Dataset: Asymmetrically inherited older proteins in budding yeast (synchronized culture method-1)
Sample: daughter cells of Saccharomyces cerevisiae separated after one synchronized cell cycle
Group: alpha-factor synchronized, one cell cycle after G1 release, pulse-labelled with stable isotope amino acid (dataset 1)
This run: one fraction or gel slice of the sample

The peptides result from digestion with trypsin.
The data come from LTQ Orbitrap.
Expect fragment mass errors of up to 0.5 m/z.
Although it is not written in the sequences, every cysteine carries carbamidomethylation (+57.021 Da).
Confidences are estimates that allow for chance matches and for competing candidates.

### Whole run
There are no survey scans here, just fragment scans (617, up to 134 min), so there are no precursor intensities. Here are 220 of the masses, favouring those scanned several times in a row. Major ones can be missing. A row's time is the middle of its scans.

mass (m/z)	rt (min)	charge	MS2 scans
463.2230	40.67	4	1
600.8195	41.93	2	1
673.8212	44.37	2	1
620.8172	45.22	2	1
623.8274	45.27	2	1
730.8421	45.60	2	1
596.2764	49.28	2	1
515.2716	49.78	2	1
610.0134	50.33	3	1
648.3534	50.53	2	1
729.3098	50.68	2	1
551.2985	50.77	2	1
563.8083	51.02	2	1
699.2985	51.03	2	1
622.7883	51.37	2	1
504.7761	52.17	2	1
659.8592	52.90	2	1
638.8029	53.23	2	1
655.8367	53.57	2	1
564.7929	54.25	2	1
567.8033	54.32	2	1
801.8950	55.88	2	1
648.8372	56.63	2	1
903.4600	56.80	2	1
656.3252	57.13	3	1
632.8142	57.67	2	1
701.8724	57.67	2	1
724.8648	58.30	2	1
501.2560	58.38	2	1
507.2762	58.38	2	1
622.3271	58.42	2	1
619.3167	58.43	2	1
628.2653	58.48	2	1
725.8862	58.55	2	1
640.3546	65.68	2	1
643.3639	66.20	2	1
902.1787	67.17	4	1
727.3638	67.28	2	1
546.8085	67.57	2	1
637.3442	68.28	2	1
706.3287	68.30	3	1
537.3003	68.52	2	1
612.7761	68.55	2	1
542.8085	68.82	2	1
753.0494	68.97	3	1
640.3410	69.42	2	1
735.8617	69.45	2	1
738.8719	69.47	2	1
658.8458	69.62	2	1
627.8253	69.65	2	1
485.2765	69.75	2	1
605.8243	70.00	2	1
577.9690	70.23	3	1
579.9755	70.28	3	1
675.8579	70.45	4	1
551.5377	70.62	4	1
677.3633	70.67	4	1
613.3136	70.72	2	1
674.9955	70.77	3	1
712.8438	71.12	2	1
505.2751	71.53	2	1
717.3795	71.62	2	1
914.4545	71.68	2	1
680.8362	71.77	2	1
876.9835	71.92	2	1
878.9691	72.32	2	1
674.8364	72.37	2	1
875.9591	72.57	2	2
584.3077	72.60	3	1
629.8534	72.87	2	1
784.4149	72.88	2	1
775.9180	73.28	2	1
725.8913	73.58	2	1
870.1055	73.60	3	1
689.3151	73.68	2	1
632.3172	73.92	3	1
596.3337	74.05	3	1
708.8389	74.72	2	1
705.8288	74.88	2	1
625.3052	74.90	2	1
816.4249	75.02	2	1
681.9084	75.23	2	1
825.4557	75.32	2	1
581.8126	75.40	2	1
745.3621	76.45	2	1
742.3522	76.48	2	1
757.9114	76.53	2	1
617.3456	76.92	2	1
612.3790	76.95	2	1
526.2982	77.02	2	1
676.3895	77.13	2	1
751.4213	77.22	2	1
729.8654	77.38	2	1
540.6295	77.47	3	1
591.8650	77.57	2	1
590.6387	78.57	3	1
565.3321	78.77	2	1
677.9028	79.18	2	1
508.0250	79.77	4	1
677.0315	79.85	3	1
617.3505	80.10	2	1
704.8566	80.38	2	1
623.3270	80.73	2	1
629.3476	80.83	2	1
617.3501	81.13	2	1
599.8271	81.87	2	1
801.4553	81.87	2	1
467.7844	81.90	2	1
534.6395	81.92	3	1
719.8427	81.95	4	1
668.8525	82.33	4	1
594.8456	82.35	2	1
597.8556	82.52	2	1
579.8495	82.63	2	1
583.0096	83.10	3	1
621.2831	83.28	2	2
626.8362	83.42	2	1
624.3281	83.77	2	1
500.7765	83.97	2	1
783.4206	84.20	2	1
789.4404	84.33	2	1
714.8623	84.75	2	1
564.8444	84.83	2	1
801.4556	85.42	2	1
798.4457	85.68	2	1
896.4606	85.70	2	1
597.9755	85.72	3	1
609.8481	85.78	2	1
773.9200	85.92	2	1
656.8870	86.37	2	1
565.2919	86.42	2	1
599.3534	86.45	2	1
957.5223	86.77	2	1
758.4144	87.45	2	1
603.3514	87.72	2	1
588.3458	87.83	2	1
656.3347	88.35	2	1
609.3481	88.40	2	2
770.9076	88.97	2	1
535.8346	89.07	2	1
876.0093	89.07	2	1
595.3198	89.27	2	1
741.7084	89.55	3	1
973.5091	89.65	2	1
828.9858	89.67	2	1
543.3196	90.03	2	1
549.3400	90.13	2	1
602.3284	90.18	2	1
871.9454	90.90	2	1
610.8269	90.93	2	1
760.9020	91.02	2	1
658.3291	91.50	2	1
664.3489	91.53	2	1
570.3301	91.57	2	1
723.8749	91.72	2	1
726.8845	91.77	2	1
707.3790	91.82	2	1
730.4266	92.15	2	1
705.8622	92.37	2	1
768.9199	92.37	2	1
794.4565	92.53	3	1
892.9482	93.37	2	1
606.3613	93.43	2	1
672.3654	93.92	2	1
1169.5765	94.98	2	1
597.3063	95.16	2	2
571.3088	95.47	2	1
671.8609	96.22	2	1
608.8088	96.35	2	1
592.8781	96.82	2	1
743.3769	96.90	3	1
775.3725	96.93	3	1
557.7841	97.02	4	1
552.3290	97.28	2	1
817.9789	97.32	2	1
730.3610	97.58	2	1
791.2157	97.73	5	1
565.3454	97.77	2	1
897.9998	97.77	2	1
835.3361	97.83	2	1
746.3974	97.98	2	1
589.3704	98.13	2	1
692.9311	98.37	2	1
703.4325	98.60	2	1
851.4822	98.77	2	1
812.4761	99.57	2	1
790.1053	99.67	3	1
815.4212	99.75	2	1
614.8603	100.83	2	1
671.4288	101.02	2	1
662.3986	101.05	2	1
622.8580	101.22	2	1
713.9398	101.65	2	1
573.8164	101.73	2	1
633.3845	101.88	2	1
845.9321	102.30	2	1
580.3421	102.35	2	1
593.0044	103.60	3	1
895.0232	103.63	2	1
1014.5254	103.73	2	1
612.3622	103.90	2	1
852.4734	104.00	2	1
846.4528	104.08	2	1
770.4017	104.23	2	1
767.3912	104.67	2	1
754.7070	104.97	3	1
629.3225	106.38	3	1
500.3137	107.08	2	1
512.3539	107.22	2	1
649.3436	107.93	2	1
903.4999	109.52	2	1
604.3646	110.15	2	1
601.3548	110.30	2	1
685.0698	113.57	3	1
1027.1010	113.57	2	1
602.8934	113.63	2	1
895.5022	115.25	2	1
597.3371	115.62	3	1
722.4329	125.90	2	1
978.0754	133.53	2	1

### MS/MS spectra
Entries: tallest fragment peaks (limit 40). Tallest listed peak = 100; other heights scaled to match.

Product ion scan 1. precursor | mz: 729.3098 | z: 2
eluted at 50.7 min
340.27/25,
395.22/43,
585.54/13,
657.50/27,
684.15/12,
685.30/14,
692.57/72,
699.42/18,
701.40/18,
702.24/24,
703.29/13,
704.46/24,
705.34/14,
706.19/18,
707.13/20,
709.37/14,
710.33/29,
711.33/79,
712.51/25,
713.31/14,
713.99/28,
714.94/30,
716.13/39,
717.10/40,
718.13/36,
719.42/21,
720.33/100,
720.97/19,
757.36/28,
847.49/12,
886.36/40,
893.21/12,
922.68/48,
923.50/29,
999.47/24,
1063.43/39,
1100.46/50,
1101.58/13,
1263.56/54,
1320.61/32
Fragment ions: 395.22 is y3 | 757.36 is y6 | 886.36 is y7 | 999.47 is y8 | 1100.46 is y9 | 1263.56 is y10 | 1320.61 is y11 | 701.40 is b6 | 1063.43 is b9 | 340.27 is b3-H2O | 720.33 is parent-H2O++ | 1101.58 is y9 isotope
Best hit: HGYTIESCDYGR
How sure: 0.99
From: Uncharacterized protein YDL144C (YDL144C, Q07589)

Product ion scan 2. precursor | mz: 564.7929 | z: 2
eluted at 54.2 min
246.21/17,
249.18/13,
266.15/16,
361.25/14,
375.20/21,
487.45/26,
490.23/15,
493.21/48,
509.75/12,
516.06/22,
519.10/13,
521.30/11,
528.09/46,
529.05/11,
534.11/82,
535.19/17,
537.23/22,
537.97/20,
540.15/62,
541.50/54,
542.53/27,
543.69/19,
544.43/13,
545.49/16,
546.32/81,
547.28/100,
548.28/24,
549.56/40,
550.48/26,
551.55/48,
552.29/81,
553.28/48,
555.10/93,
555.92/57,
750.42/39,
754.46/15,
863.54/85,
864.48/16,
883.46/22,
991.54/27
Fragment ions: 246.21 is y2 | 375.20 is y3 | 490.23 is y4 | 750.42 is y6 | 863.54 is y7 | 991.54 is y8 | 266.15 is b2 | 754.46 is b6 | 883.46 is b7 | 487.45 is y8-H2O++ | 249.18 is b2-NH3 | 361.25 is b3-H2O | 864.48 is y7 isotope
Best hit: HQIFLDEAR
How sure: 0.99
From: Cytosolic neutral trehalase (NTH1, P32356) (or a close relative)

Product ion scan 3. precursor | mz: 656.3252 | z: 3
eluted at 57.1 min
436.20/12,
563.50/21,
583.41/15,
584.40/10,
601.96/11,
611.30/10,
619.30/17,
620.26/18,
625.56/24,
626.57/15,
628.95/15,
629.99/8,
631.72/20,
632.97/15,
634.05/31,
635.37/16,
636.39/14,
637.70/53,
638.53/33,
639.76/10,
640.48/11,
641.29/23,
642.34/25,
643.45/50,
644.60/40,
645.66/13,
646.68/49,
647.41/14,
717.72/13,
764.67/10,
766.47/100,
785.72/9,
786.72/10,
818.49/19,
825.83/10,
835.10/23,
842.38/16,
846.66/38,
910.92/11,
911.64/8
Fragment ions: 766.47 is y13++ | 436.20 is b4 | 842.38 is b8 | 563.50 is y9++ or b11-H2O++
Best hit: AQVHPPPDSTLFHEEEK(+6.02)
How sure: 0.65
From: Tricalbin-3 (TCB3, Q03640), if the peptide is right

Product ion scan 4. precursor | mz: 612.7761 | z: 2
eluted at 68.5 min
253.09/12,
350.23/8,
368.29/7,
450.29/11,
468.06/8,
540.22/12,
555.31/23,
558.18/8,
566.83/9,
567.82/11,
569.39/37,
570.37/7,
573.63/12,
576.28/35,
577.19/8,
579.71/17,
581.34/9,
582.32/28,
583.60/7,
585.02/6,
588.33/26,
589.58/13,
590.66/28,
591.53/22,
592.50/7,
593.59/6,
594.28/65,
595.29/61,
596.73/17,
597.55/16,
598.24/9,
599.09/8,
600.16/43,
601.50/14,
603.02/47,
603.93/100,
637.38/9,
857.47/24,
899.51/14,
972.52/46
Fragment ions: 637.38 is y4 | 857.47 is y6 | 972.52 is y7 | 555.31 is y8++ | 253.09 is b2 | 368.29 is b3 | 588.33 is b5 | 350.23 is b3-H2O | 603.93 is parent-H2O++
Best hit: DHDGYYWIR
How sure: 0.98
From: Acetyl-coenzyme A synthetase 2 (ACS2, P52910)

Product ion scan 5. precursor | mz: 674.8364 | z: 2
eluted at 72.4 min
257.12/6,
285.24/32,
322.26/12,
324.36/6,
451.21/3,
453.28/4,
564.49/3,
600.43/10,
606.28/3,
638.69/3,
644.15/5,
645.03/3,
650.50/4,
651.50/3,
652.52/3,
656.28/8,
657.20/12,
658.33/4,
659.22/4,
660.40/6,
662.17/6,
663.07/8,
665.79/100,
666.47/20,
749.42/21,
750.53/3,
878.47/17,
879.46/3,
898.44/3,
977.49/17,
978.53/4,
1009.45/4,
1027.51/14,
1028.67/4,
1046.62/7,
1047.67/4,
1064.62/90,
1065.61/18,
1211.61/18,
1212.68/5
Fragment ions: 322.26 is y2 | 451.21 is y3 | 564.49 is y4 | 749.42 is y6 | 878.47 is y7 | 977.49 is y8 | 1064.62 is y9 | 1211.61 is y10 | 606.28 is y10++ | 285.24 is b2 | 600.43 is b5 | 657.20 is b6 | 898.44 is b8 | 1027.51 is b9 | 1046.62 is y9-H2O | 453.28 is b4-H2O | 1009.45 is b9-H2O | 257.12 is a2 | 665.79 is parent-H2O++ | 658.33 is b6 isotope | 750.53 is y6 isotope | 879.46 is y7 isotope | 978.53 is y8 isotope | 1028.67 is b9 isotope | 1047.67 is y9-H2O isotope | 1065.61 is y9 isotope | 1212.68 is y10 isotope
Best hit: HFSVEGQLEFR
How sure: 0.99
From: ATP-dependent molecular chaperone HSC82 (HSC82, P15108) (or a close relative)

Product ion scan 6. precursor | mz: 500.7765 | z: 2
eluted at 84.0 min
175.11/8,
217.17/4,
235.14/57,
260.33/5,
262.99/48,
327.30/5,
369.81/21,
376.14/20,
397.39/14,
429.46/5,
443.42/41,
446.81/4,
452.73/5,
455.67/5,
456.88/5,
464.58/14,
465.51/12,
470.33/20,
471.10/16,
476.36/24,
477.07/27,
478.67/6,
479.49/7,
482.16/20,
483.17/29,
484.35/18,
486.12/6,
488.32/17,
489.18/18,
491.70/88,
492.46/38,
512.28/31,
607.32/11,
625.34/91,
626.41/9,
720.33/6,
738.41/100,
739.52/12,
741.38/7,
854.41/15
Fragment ions: 260.33 is y2 | 397.39 is y3 | 512.28 is y4 | 625.34 is y5 | 738.41 is y6 | 369.81 is y6++ | 443.42 is y7++ | 262.99 is b2 | 376.14 is b3 | 489.18 is b4 | 741.38 is b6 | 854.41 is b7 | 607.32 is y5-H2O | 720.33 is y6-H2O | 235.14 is a2 | 491.70 is parent-H2O++ | 626.41 is y5 isotope | 739.52 is y6 isotope
Best hit: DFLLDHLK
How sure: 0.99
From: [NU+] prion formation protein 1 (NEW1, Q08972)

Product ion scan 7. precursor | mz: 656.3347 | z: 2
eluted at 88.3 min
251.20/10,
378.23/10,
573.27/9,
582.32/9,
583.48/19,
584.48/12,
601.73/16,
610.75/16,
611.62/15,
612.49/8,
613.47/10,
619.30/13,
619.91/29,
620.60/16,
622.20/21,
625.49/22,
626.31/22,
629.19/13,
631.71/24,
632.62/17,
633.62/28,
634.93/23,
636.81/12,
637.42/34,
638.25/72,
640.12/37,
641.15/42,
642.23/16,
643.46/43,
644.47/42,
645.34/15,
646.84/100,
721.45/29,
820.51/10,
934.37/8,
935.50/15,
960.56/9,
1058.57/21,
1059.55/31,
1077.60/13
Fragment ions: 378.23 is y4 | 622.20 is y6 | 721.45 is y7 | 820.51 is y8 | 935.50 is y9 | 1077.60 is y11 | 934.37 is b9 | 573.27 is b6-H2O | 646.84 is parent-H2O++
Best hit: FSAADVVMLSGSK
How sure: 0.99
From: Metacaspase-1 (MCA1, Q08601)

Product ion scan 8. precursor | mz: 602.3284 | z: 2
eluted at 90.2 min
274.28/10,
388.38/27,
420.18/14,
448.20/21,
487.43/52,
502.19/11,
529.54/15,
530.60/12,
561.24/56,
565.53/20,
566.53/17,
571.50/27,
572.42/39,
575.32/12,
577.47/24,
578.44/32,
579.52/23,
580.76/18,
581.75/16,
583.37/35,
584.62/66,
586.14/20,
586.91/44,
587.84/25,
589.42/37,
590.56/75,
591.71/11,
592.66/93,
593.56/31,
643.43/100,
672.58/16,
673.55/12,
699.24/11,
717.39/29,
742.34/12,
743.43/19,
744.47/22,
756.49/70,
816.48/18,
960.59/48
Fragment ions: 274.28 is y2 | 388.38 is y3 | 487.43 is y4 | 643.43 is y6 | 756.49 is y7 | 960.59 is y9 | 448.20 is b4 | 561.24 is b5 | 717.39 is b7 | 816.48 is b8 | 420.18 is a4
Best hit: DQGFLGVVNVR
How sure: 0.99
From: E3 ubiquitin-protein ligase RSP5 (RSP5, P39940)

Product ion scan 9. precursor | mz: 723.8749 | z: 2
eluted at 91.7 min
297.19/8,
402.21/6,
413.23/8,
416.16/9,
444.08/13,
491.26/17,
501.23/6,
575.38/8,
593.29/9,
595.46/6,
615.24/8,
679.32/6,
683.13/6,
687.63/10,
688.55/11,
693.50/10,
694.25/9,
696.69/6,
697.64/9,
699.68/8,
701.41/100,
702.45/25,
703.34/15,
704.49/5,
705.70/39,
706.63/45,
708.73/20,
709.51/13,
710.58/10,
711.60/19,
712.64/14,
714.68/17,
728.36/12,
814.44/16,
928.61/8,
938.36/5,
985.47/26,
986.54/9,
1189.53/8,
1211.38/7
Fragment ions: 491.26 is y4 | 701.41 is y6 | 814.44 is y7 | 928.61 is y8 | 985.47 is y9 | 1189.53 is y11 | 595.46 is y11++ | 297.19 is b3-H2O | 444.08 is b4-H2O | 501.23 is b5-H2O | 615.24 is b6-H2O | 728.36 is b7-H2O | 938.36 is b9-H2O | 1211.38 is b11-H2O | 714.68 is parent-H2O++ | 702.45 is y6 isotope | 986.54 is y9 isotope
Best hit: EQGFGNLPICIAK
How sure: 0.99
From: C-1-tetrahydrofolate synthase, cytoplasmic (ADE3, P07245)

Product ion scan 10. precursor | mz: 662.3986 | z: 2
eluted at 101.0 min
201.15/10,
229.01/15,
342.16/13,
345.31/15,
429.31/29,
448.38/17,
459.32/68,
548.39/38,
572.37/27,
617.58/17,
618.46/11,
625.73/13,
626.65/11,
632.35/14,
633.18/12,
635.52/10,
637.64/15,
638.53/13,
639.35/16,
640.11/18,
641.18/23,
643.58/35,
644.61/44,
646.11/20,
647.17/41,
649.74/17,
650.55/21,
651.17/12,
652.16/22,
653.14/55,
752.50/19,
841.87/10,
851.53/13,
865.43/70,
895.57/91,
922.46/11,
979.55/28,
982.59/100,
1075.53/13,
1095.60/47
Fragment ions: 345.31 is y3 | 459.32 is y4 | 572.37 is y5 | 895.57 is y8 | 448.38 is y8++ | 982.59 is y9 | 1095.60 is y10 | 548.39 is y10++ | 229.01 is b2 | 342.16 is b3 | 429.31 is b4 | 639.35 is b6 | 752.50 is b7 | 865.43 is b8 | 979.55 is b9 | 201.15 is a2 | 653.14 is parent-H2O++
Best hit: DIISPLLLNPTK
How sure: 0.99
From: ISWI chromatin-remodeling complex ATPase ISW1 (ISW1, P38144)

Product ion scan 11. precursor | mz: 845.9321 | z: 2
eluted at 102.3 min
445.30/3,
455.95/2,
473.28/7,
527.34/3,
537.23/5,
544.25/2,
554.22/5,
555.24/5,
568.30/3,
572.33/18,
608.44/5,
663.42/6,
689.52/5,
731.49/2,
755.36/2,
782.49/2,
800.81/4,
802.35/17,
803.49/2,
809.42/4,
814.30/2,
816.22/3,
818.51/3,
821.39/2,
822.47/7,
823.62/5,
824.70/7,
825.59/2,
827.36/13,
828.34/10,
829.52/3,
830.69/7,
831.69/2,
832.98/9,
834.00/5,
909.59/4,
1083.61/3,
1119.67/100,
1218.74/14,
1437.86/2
Fragment ions: 537.23 is y4 | 608.44 is y5 | 822.47 is y7 | 909.59 is y8 | 1119.67 is y10 | 1218.74 is y11 | 731.49 is y13++ | 473.28 is b4 | 572.33 is b5 | 782.49 is b7 | 1083.61 is b10 | 554.22 is b5-H2O | 445.30 is a4 | 544.25 is a5
Best hit: NDGWVPISTIATFNR
How sure: 0.99
From: La protein homolog (LHP1, P33399)

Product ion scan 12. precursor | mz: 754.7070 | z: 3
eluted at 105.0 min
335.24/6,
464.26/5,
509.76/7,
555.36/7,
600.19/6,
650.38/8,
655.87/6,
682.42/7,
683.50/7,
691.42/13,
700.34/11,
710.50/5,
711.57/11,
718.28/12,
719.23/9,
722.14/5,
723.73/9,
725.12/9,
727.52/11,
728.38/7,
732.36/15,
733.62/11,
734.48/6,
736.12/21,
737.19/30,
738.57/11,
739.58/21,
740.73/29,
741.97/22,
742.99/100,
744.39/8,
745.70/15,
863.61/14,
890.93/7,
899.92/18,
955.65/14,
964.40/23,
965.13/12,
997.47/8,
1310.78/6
Fragment ions: 335.24 is y3 | 464.26 is y4 | 650.38 is y5 | 600.19 is b11++ | 700.34 is b13++ | 899.92 is b16++ | 964.40 is b17++ | 509.76 is b10-H2O++ | 691.42 is b13-H2O++ | 890.93 is b16-H2O++ | 955.65 is b17-H2O++ | 863.61 is y15++ or y7 | 997.47 is y18-NH3++ or y18-H2O++
Best hit: HNPTSDVATLYSLVNWESTK
How sure: 0.90
From: Methylthioribose-1-phosphate isomerase (MRI1, Q06489)

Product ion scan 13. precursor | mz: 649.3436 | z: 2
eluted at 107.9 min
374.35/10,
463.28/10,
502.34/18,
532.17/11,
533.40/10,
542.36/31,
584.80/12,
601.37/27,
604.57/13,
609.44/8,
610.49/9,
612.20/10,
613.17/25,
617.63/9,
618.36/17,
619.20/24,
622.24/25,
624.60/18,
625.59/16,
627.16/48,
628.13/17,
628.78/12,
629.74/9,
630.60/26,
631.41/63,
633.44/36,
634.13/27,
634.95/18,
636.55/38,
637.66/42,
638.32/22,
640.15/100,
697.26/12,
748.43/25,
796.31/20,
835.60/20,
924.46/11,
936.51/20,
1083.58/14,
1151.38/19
Fragment ions: 374.35 is y3 | 502.34 is y4 | 601.37 is y5 | 748.43 is y6 | 835.60 is y7 | 936.51 is y8 | 1083.58 is y9 | 542.36 is y9++ | 463.28 is b4 | 697.26 is b6 | 796.31 is b7 | 924.46 is b8 | 532.17 is b5-H2O | 640.15 is parent-H2O++
Best hit: DVFTSFVQNIK
How sure: 0.99
From: Serine/threonine-protein kinase STE20 (STE20, Q03497)

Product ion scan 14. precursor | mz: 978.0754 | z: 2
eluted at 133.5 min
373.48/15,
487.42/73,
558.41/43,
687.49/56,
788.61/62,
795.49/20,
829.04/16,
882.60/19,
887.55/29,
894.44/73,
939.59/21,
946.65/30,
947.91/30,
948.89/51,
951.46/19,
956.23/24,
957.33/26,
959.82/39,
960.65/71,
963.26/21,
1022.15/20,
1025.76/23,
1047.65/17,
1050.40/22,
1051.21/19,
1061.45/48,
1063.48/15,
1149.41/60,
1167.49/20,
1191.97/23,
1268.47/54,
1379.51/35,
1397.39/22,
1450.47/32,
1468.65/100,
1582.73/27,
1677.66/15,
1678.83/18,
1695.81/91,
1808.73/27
Fragment ions: 558.41 is y5 | 687.49 is y6 | 788.61 is y7 | 887.55 is y8 | 1061.45 is y10 | 795.49 is b8 | 894.44 is b9 | 1167.49 is b12 | 1268.47 is b13 | 1468.65 is b15 | 1582.73 is b16 | 1695.81 is b17 | 1808.73 is b18 | 957.33 is y9-NH3 | 1050.40 is b11-H2O | 1677.66 is b17-H2O | 1678.83 is b17-NH3 | 487.42 is y4 or y9++ | 1051.21 is b11-H2O isotope
Best hit: GEALLVVLVSSVTEANIIK
How sure: 0.99
From: Small ribosomal subunit protein eS12 (RPS12, P48589)

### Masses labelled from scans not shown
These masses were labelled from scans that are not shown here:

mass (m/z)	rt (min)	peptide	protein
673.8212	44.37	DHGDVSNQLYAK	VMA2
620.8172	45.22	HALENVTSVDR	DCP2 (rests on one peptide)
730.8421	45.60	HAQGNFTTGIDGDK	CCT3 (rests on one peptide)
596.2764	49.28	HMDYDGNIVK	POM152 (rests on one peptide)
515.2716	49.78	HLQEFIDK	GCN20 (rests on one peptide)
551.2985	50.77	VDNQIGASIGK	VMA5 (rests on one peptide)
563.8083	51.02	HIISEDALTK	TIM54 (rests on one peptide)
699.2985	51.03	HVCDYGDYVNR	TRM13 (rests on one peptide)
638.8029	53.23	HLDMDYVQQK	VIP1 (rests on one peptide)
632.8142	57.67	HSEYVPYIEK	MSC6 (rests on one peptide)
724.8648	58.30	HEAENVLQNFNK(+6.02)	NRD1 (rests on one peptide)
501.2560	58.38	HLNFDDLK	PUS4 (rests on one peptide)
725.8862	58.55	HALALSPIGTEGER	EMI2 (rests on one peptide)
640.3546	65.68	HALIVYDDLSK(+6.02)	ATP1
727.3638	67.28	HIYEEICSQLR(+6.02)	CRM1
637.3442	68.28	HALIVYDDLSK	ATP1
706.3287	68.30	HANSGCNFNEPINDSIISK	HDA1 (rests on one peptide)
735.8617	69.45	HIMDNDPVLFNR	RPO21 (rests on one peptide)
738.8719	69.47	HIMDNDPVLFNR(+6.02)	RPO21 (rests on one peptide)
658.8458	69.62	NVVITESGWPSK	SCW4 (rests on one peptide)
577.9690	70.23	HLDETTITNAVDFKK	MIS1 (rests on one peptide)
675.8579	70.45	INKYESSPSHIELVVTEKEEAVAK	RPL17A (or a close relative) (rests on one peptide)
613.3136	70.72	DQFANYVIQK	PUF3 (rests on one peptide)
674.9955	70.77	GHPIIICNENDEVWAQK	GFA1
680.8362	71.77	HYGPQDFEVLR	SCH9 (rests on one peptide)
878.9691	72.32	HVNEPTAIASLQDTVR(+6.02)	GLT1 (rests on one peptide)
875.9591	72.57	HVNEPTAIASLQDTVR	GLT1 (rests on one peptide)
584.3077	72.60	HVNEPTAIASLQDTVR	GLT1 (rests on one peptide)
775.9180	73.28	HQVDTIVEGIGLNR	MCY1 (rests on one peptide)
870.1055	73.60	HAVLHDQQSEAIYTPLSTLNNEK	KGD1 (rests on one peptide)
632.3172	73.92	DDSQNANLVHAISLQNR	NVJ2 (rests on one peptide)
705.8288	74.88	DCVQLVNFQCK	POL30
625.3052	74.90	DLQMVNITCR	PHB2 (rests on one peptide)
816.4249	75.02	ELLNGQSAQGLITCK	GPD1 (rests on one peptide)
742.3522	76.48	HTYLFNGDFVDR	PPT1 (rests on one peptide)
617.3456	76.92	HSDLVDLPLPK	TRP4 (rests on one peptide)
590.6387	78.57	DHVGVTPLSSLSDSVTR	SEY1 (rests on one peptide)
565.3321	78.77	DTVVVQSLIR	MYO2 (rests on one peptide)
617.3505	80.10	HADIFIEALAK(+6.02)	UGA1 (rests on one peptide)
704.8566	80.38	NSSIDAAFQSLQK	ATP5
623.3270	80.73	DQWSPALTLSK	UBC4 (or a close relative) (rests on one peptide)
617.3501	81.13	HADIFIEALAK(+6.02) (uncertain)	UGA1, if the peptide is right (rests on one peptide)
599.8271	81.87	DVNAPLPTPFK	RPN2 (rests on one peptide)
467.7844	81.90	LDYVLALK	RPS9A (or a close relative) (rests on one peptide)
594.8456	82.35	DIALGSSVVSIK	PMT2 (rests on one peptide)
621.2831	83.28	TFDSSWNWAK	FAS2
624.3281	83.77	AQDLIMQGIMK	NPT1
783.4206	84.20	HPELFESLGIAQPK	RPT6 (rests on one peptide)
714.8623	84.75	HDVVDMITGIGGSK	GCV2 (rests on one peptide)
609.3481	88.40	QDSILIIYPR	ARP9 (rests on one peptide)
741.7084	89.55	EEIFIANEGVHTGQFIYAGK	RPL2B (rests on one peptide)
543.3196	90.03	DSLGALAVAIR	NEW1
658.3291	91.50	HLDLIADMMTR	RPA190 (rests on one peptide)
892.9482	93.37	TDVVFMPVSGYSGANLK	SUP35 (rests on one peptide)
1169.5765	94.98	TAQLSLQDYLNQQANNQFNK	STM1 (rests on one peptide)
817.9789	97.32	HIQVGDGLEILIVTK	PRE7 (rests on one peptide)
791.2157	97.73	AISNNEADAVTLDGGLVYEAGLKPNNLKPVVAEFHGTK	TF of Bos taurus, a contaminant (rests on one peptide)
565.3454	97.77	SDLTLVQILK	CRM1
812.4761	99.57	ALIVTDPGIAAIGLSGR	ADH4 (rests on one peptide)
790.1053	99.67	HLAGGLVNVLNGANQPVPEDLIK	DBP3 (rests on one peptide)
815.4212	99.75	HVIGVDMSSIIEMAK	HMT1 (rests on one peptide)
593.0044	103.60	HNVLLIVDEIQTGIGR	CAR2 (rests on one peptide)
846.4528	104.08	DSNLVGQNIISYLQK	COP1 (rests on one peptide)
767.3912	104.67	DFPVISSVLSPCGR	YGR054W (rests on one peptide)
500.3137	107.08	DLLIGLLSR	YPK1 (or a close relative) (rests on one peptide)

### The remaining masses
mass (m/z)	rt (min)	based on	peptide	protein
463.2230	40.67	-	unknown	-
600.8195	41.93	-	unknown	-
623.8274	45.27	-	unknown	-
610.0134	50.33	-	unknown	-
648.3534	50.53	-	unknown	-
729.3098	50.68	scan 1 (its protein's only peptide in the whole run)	HGYTIESCDYGR	YDL144C (rests on one peptide)
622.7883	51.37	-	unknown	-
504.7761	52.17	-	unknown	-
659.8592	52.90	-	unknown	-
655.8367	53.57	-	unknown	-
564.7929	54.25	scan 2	HQIFLDEAR	NTH1 (or a close relative)
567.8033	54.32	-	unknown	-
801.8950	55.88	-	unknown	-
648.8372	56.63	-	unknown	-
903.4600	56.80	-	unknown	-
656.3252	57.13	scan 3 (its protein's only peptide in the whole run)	AQVHPPPDSTLFHEEEK(+6.02) (uncertain)	TCB3, if the peptide is right (rests on one peptide)
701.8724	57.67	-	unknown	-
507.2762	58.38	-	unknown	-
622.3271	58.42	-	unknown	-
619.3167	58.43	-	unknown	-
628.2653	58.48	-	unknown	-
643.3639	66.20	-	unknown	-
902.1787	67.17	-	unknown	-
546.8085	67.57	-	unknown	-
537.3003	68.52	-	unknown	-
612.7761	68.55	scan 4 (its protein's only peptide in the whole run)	DHDGYYWIR	ACS2 (rests on one peptide)
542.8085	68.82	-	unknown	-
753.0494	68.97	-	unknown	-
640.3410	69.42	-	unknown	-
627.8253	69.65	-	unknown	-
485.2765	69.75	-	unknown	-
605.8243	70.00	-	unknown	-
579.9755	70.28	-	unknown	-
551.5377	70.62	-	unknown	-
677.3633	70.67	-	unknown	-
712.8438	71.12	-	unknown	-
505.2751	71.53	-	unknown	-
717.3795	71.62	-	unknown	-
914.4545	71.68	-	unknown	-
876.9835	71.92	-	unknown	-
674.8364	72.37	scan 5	HFSVEGQLEFR	HSC82 (or a close relative)
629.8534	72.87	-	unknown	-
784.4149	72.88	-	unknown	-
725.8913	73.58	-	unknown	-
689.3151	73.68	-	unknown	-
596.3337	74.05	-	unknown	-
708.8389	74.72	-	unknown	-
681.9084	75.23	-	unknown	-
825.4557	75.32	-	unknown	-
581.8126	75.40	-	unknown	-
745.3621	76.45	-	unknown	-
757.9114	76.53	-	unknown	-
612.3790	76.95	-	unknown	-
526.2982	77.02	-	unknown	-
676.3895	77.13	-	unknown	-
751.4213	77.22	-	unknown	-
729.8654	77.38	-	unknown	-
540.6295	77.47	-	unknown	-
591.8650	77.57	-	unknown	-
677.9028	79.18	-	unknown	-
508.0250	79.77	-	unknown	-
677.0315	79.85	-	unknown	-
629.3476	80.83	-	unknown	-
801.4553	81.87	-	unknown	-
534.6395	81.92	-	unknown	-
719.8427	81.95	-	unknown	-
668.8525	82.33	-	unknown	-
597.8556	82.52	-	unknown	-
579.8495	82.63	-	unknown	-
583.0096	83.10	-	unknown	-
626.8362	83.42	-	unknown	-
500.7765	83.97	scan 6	DFLLDHLK	NEW1
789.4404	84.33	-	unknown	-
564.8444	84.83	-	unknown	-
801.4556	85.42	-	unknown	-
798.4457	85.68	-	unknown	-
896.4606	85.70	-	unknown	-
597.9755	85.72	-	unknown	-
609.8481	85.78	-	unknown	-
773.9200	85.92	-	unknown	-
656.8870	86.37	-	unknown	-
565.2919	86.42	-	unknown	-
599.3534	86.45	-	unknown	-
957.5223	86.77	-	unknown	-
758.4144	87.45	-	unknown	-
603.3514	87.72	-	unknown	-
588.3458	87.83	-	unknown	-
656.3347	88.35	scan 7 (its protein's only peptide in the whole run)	FSAADVVMLSGSK	MCA1 (rests on one peptide)
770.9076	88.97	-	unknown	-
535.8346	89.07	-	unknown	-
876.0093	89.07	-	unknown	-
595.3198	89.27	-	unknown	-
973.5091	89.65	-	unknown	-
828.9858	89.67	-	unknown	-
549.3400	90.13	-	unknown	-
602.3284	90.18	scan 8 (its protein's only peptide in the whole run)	DQGFLGVVNVR	RSP5 (rests on one peptide)
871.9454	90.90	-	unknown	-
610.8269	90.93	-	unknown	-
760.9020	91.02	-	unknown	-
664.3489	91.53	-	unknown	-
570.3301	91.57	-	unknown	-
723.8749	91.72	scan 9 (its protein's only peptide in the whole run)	EQGFGNLPICIAK	ADE3 (rests on one peptide)
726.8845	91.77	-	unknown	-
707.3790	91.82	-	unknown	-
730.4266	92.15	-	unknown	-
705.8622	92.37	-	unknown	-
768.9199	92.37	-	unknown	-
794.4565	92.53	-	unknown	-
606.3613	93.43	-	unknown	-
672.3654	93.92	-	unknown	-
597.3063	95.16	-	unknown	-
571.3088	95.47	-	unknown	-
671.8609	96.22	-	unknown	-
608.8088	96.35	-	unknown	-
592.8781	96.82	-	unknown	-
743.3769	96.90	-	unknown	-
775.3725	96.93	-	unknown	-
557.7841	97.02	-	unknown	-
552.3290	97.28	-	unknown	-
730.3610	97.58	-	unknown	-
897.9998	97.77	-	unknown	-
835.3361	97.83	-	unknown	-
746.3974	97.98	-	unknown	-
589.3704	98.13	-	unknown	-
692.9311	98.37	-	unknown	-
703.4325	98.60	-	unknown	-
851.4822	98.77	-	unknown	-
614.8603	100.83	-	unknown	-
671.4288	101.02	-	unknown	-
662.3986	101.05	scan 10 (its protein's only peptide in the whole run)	DIISPLLLNPTK	ISW1 (rests on one peptide)
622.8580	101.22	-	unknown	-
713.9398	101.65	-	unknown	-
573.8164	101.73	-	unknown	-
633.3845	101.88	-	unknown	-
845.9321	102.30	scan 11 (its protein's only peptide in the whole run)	NDGWVPISTIATFNR	LHP1 (rests on one peptide)
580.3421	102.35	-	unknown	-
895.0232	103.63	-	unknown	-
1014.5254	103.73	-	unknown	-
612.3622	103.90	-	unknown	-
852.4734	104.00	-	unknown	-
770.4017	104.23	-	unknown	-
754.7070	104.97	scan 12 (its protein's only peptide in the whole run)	HNPTSDVATLYSLVNWESTK	MRI1 (rests on one peptide)
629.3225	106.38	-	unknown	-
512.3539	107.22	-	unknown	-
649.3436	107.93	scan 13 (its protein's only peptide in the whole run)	DVFTSFVQNIK	STE20 (rests on one peptide)
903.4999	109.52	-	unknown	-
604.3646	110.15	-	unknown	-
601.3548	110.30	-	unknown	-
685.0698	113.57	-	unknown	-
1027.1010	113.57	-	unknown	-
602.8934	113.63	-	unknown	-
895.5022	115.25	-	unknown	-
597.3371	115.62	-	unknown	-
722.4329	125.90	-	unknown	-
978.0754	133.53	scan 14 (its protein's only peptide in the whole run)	GEALLVVLVSSVTEANIIK	RPS12 (rests on one peptide)

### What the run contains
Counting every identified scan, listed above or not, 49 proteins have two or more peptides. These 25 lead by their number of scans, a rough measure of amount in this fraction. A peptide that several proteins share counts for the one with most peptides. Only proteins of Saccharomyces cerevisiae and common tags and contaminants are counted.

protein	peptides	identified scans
Phosphoglycerate kinase (PGK1, P00560)	3	7
Elongation factor 2 (EFT1, P32324)	4	6
ATP-dependent molecular chaperone HSC82 (HSC82, P15108) (or a close relative)	3	6
ATP-dependent 6-phosphofructokinase subunit alpha (PFK1, P16861)	4	5
Ketol-acid reductoisomerase, mitochondrial (ILV5, P06168)	4	5
Pyruvate decarboxylase isozyme 1 (PDC1, P06169)	3	5
ATP synthase subunit alpha, mitochondrial (ATP1, P07251)	2	5
Importin subunit beta-4 (KAP123, P40069)	4	4
Adenosylhomocysteinase (SAH1, P39954)	4	4
3-isopropylmalate dehydratase (LEU1, P07264)	3	4
Fatty acid synthase subunit alpha (FAS2, P19097)	3	4
Heat shock protein SSA1 (SSA1, P10591) (or a close relative)	2	4
Elongation factor 1-alpha (TEF1, P02994)	3	3
Glucose-6-phosphate 1-dehydrogenase (ZWF1, P11412)	3	3
Pyruvate kinase 1 (CDC19, P00549)	3	3
Tryptophan synthase (TRP5, P00931)	3	3
Non-selective voltage-gated ion channel 1 (POR1, P04840)	3	3
Nicotinate phosphoribosyltransferase (NPT1, P39683)	3	3
Import motor subunit, mitochondrial (SSC1, P0CS90)	3	3
Acetyl-CoA carboxylase (ACC1, Q00955)	2	3
Histidine--tRNA ligase, mitochondrial (HTS1, P07263)	2	3
V-type proton ATPase subunit B (VMA2, P16140)	2	3
Cytosolic neutral trehalase (NTH1, P32356)	2	3
Bifunctional purine biosynthesis protein ADE16 (ADE16, P54113)	2	3
Alcohol dehydrogenase 1 (ADH1, P00330)	2	3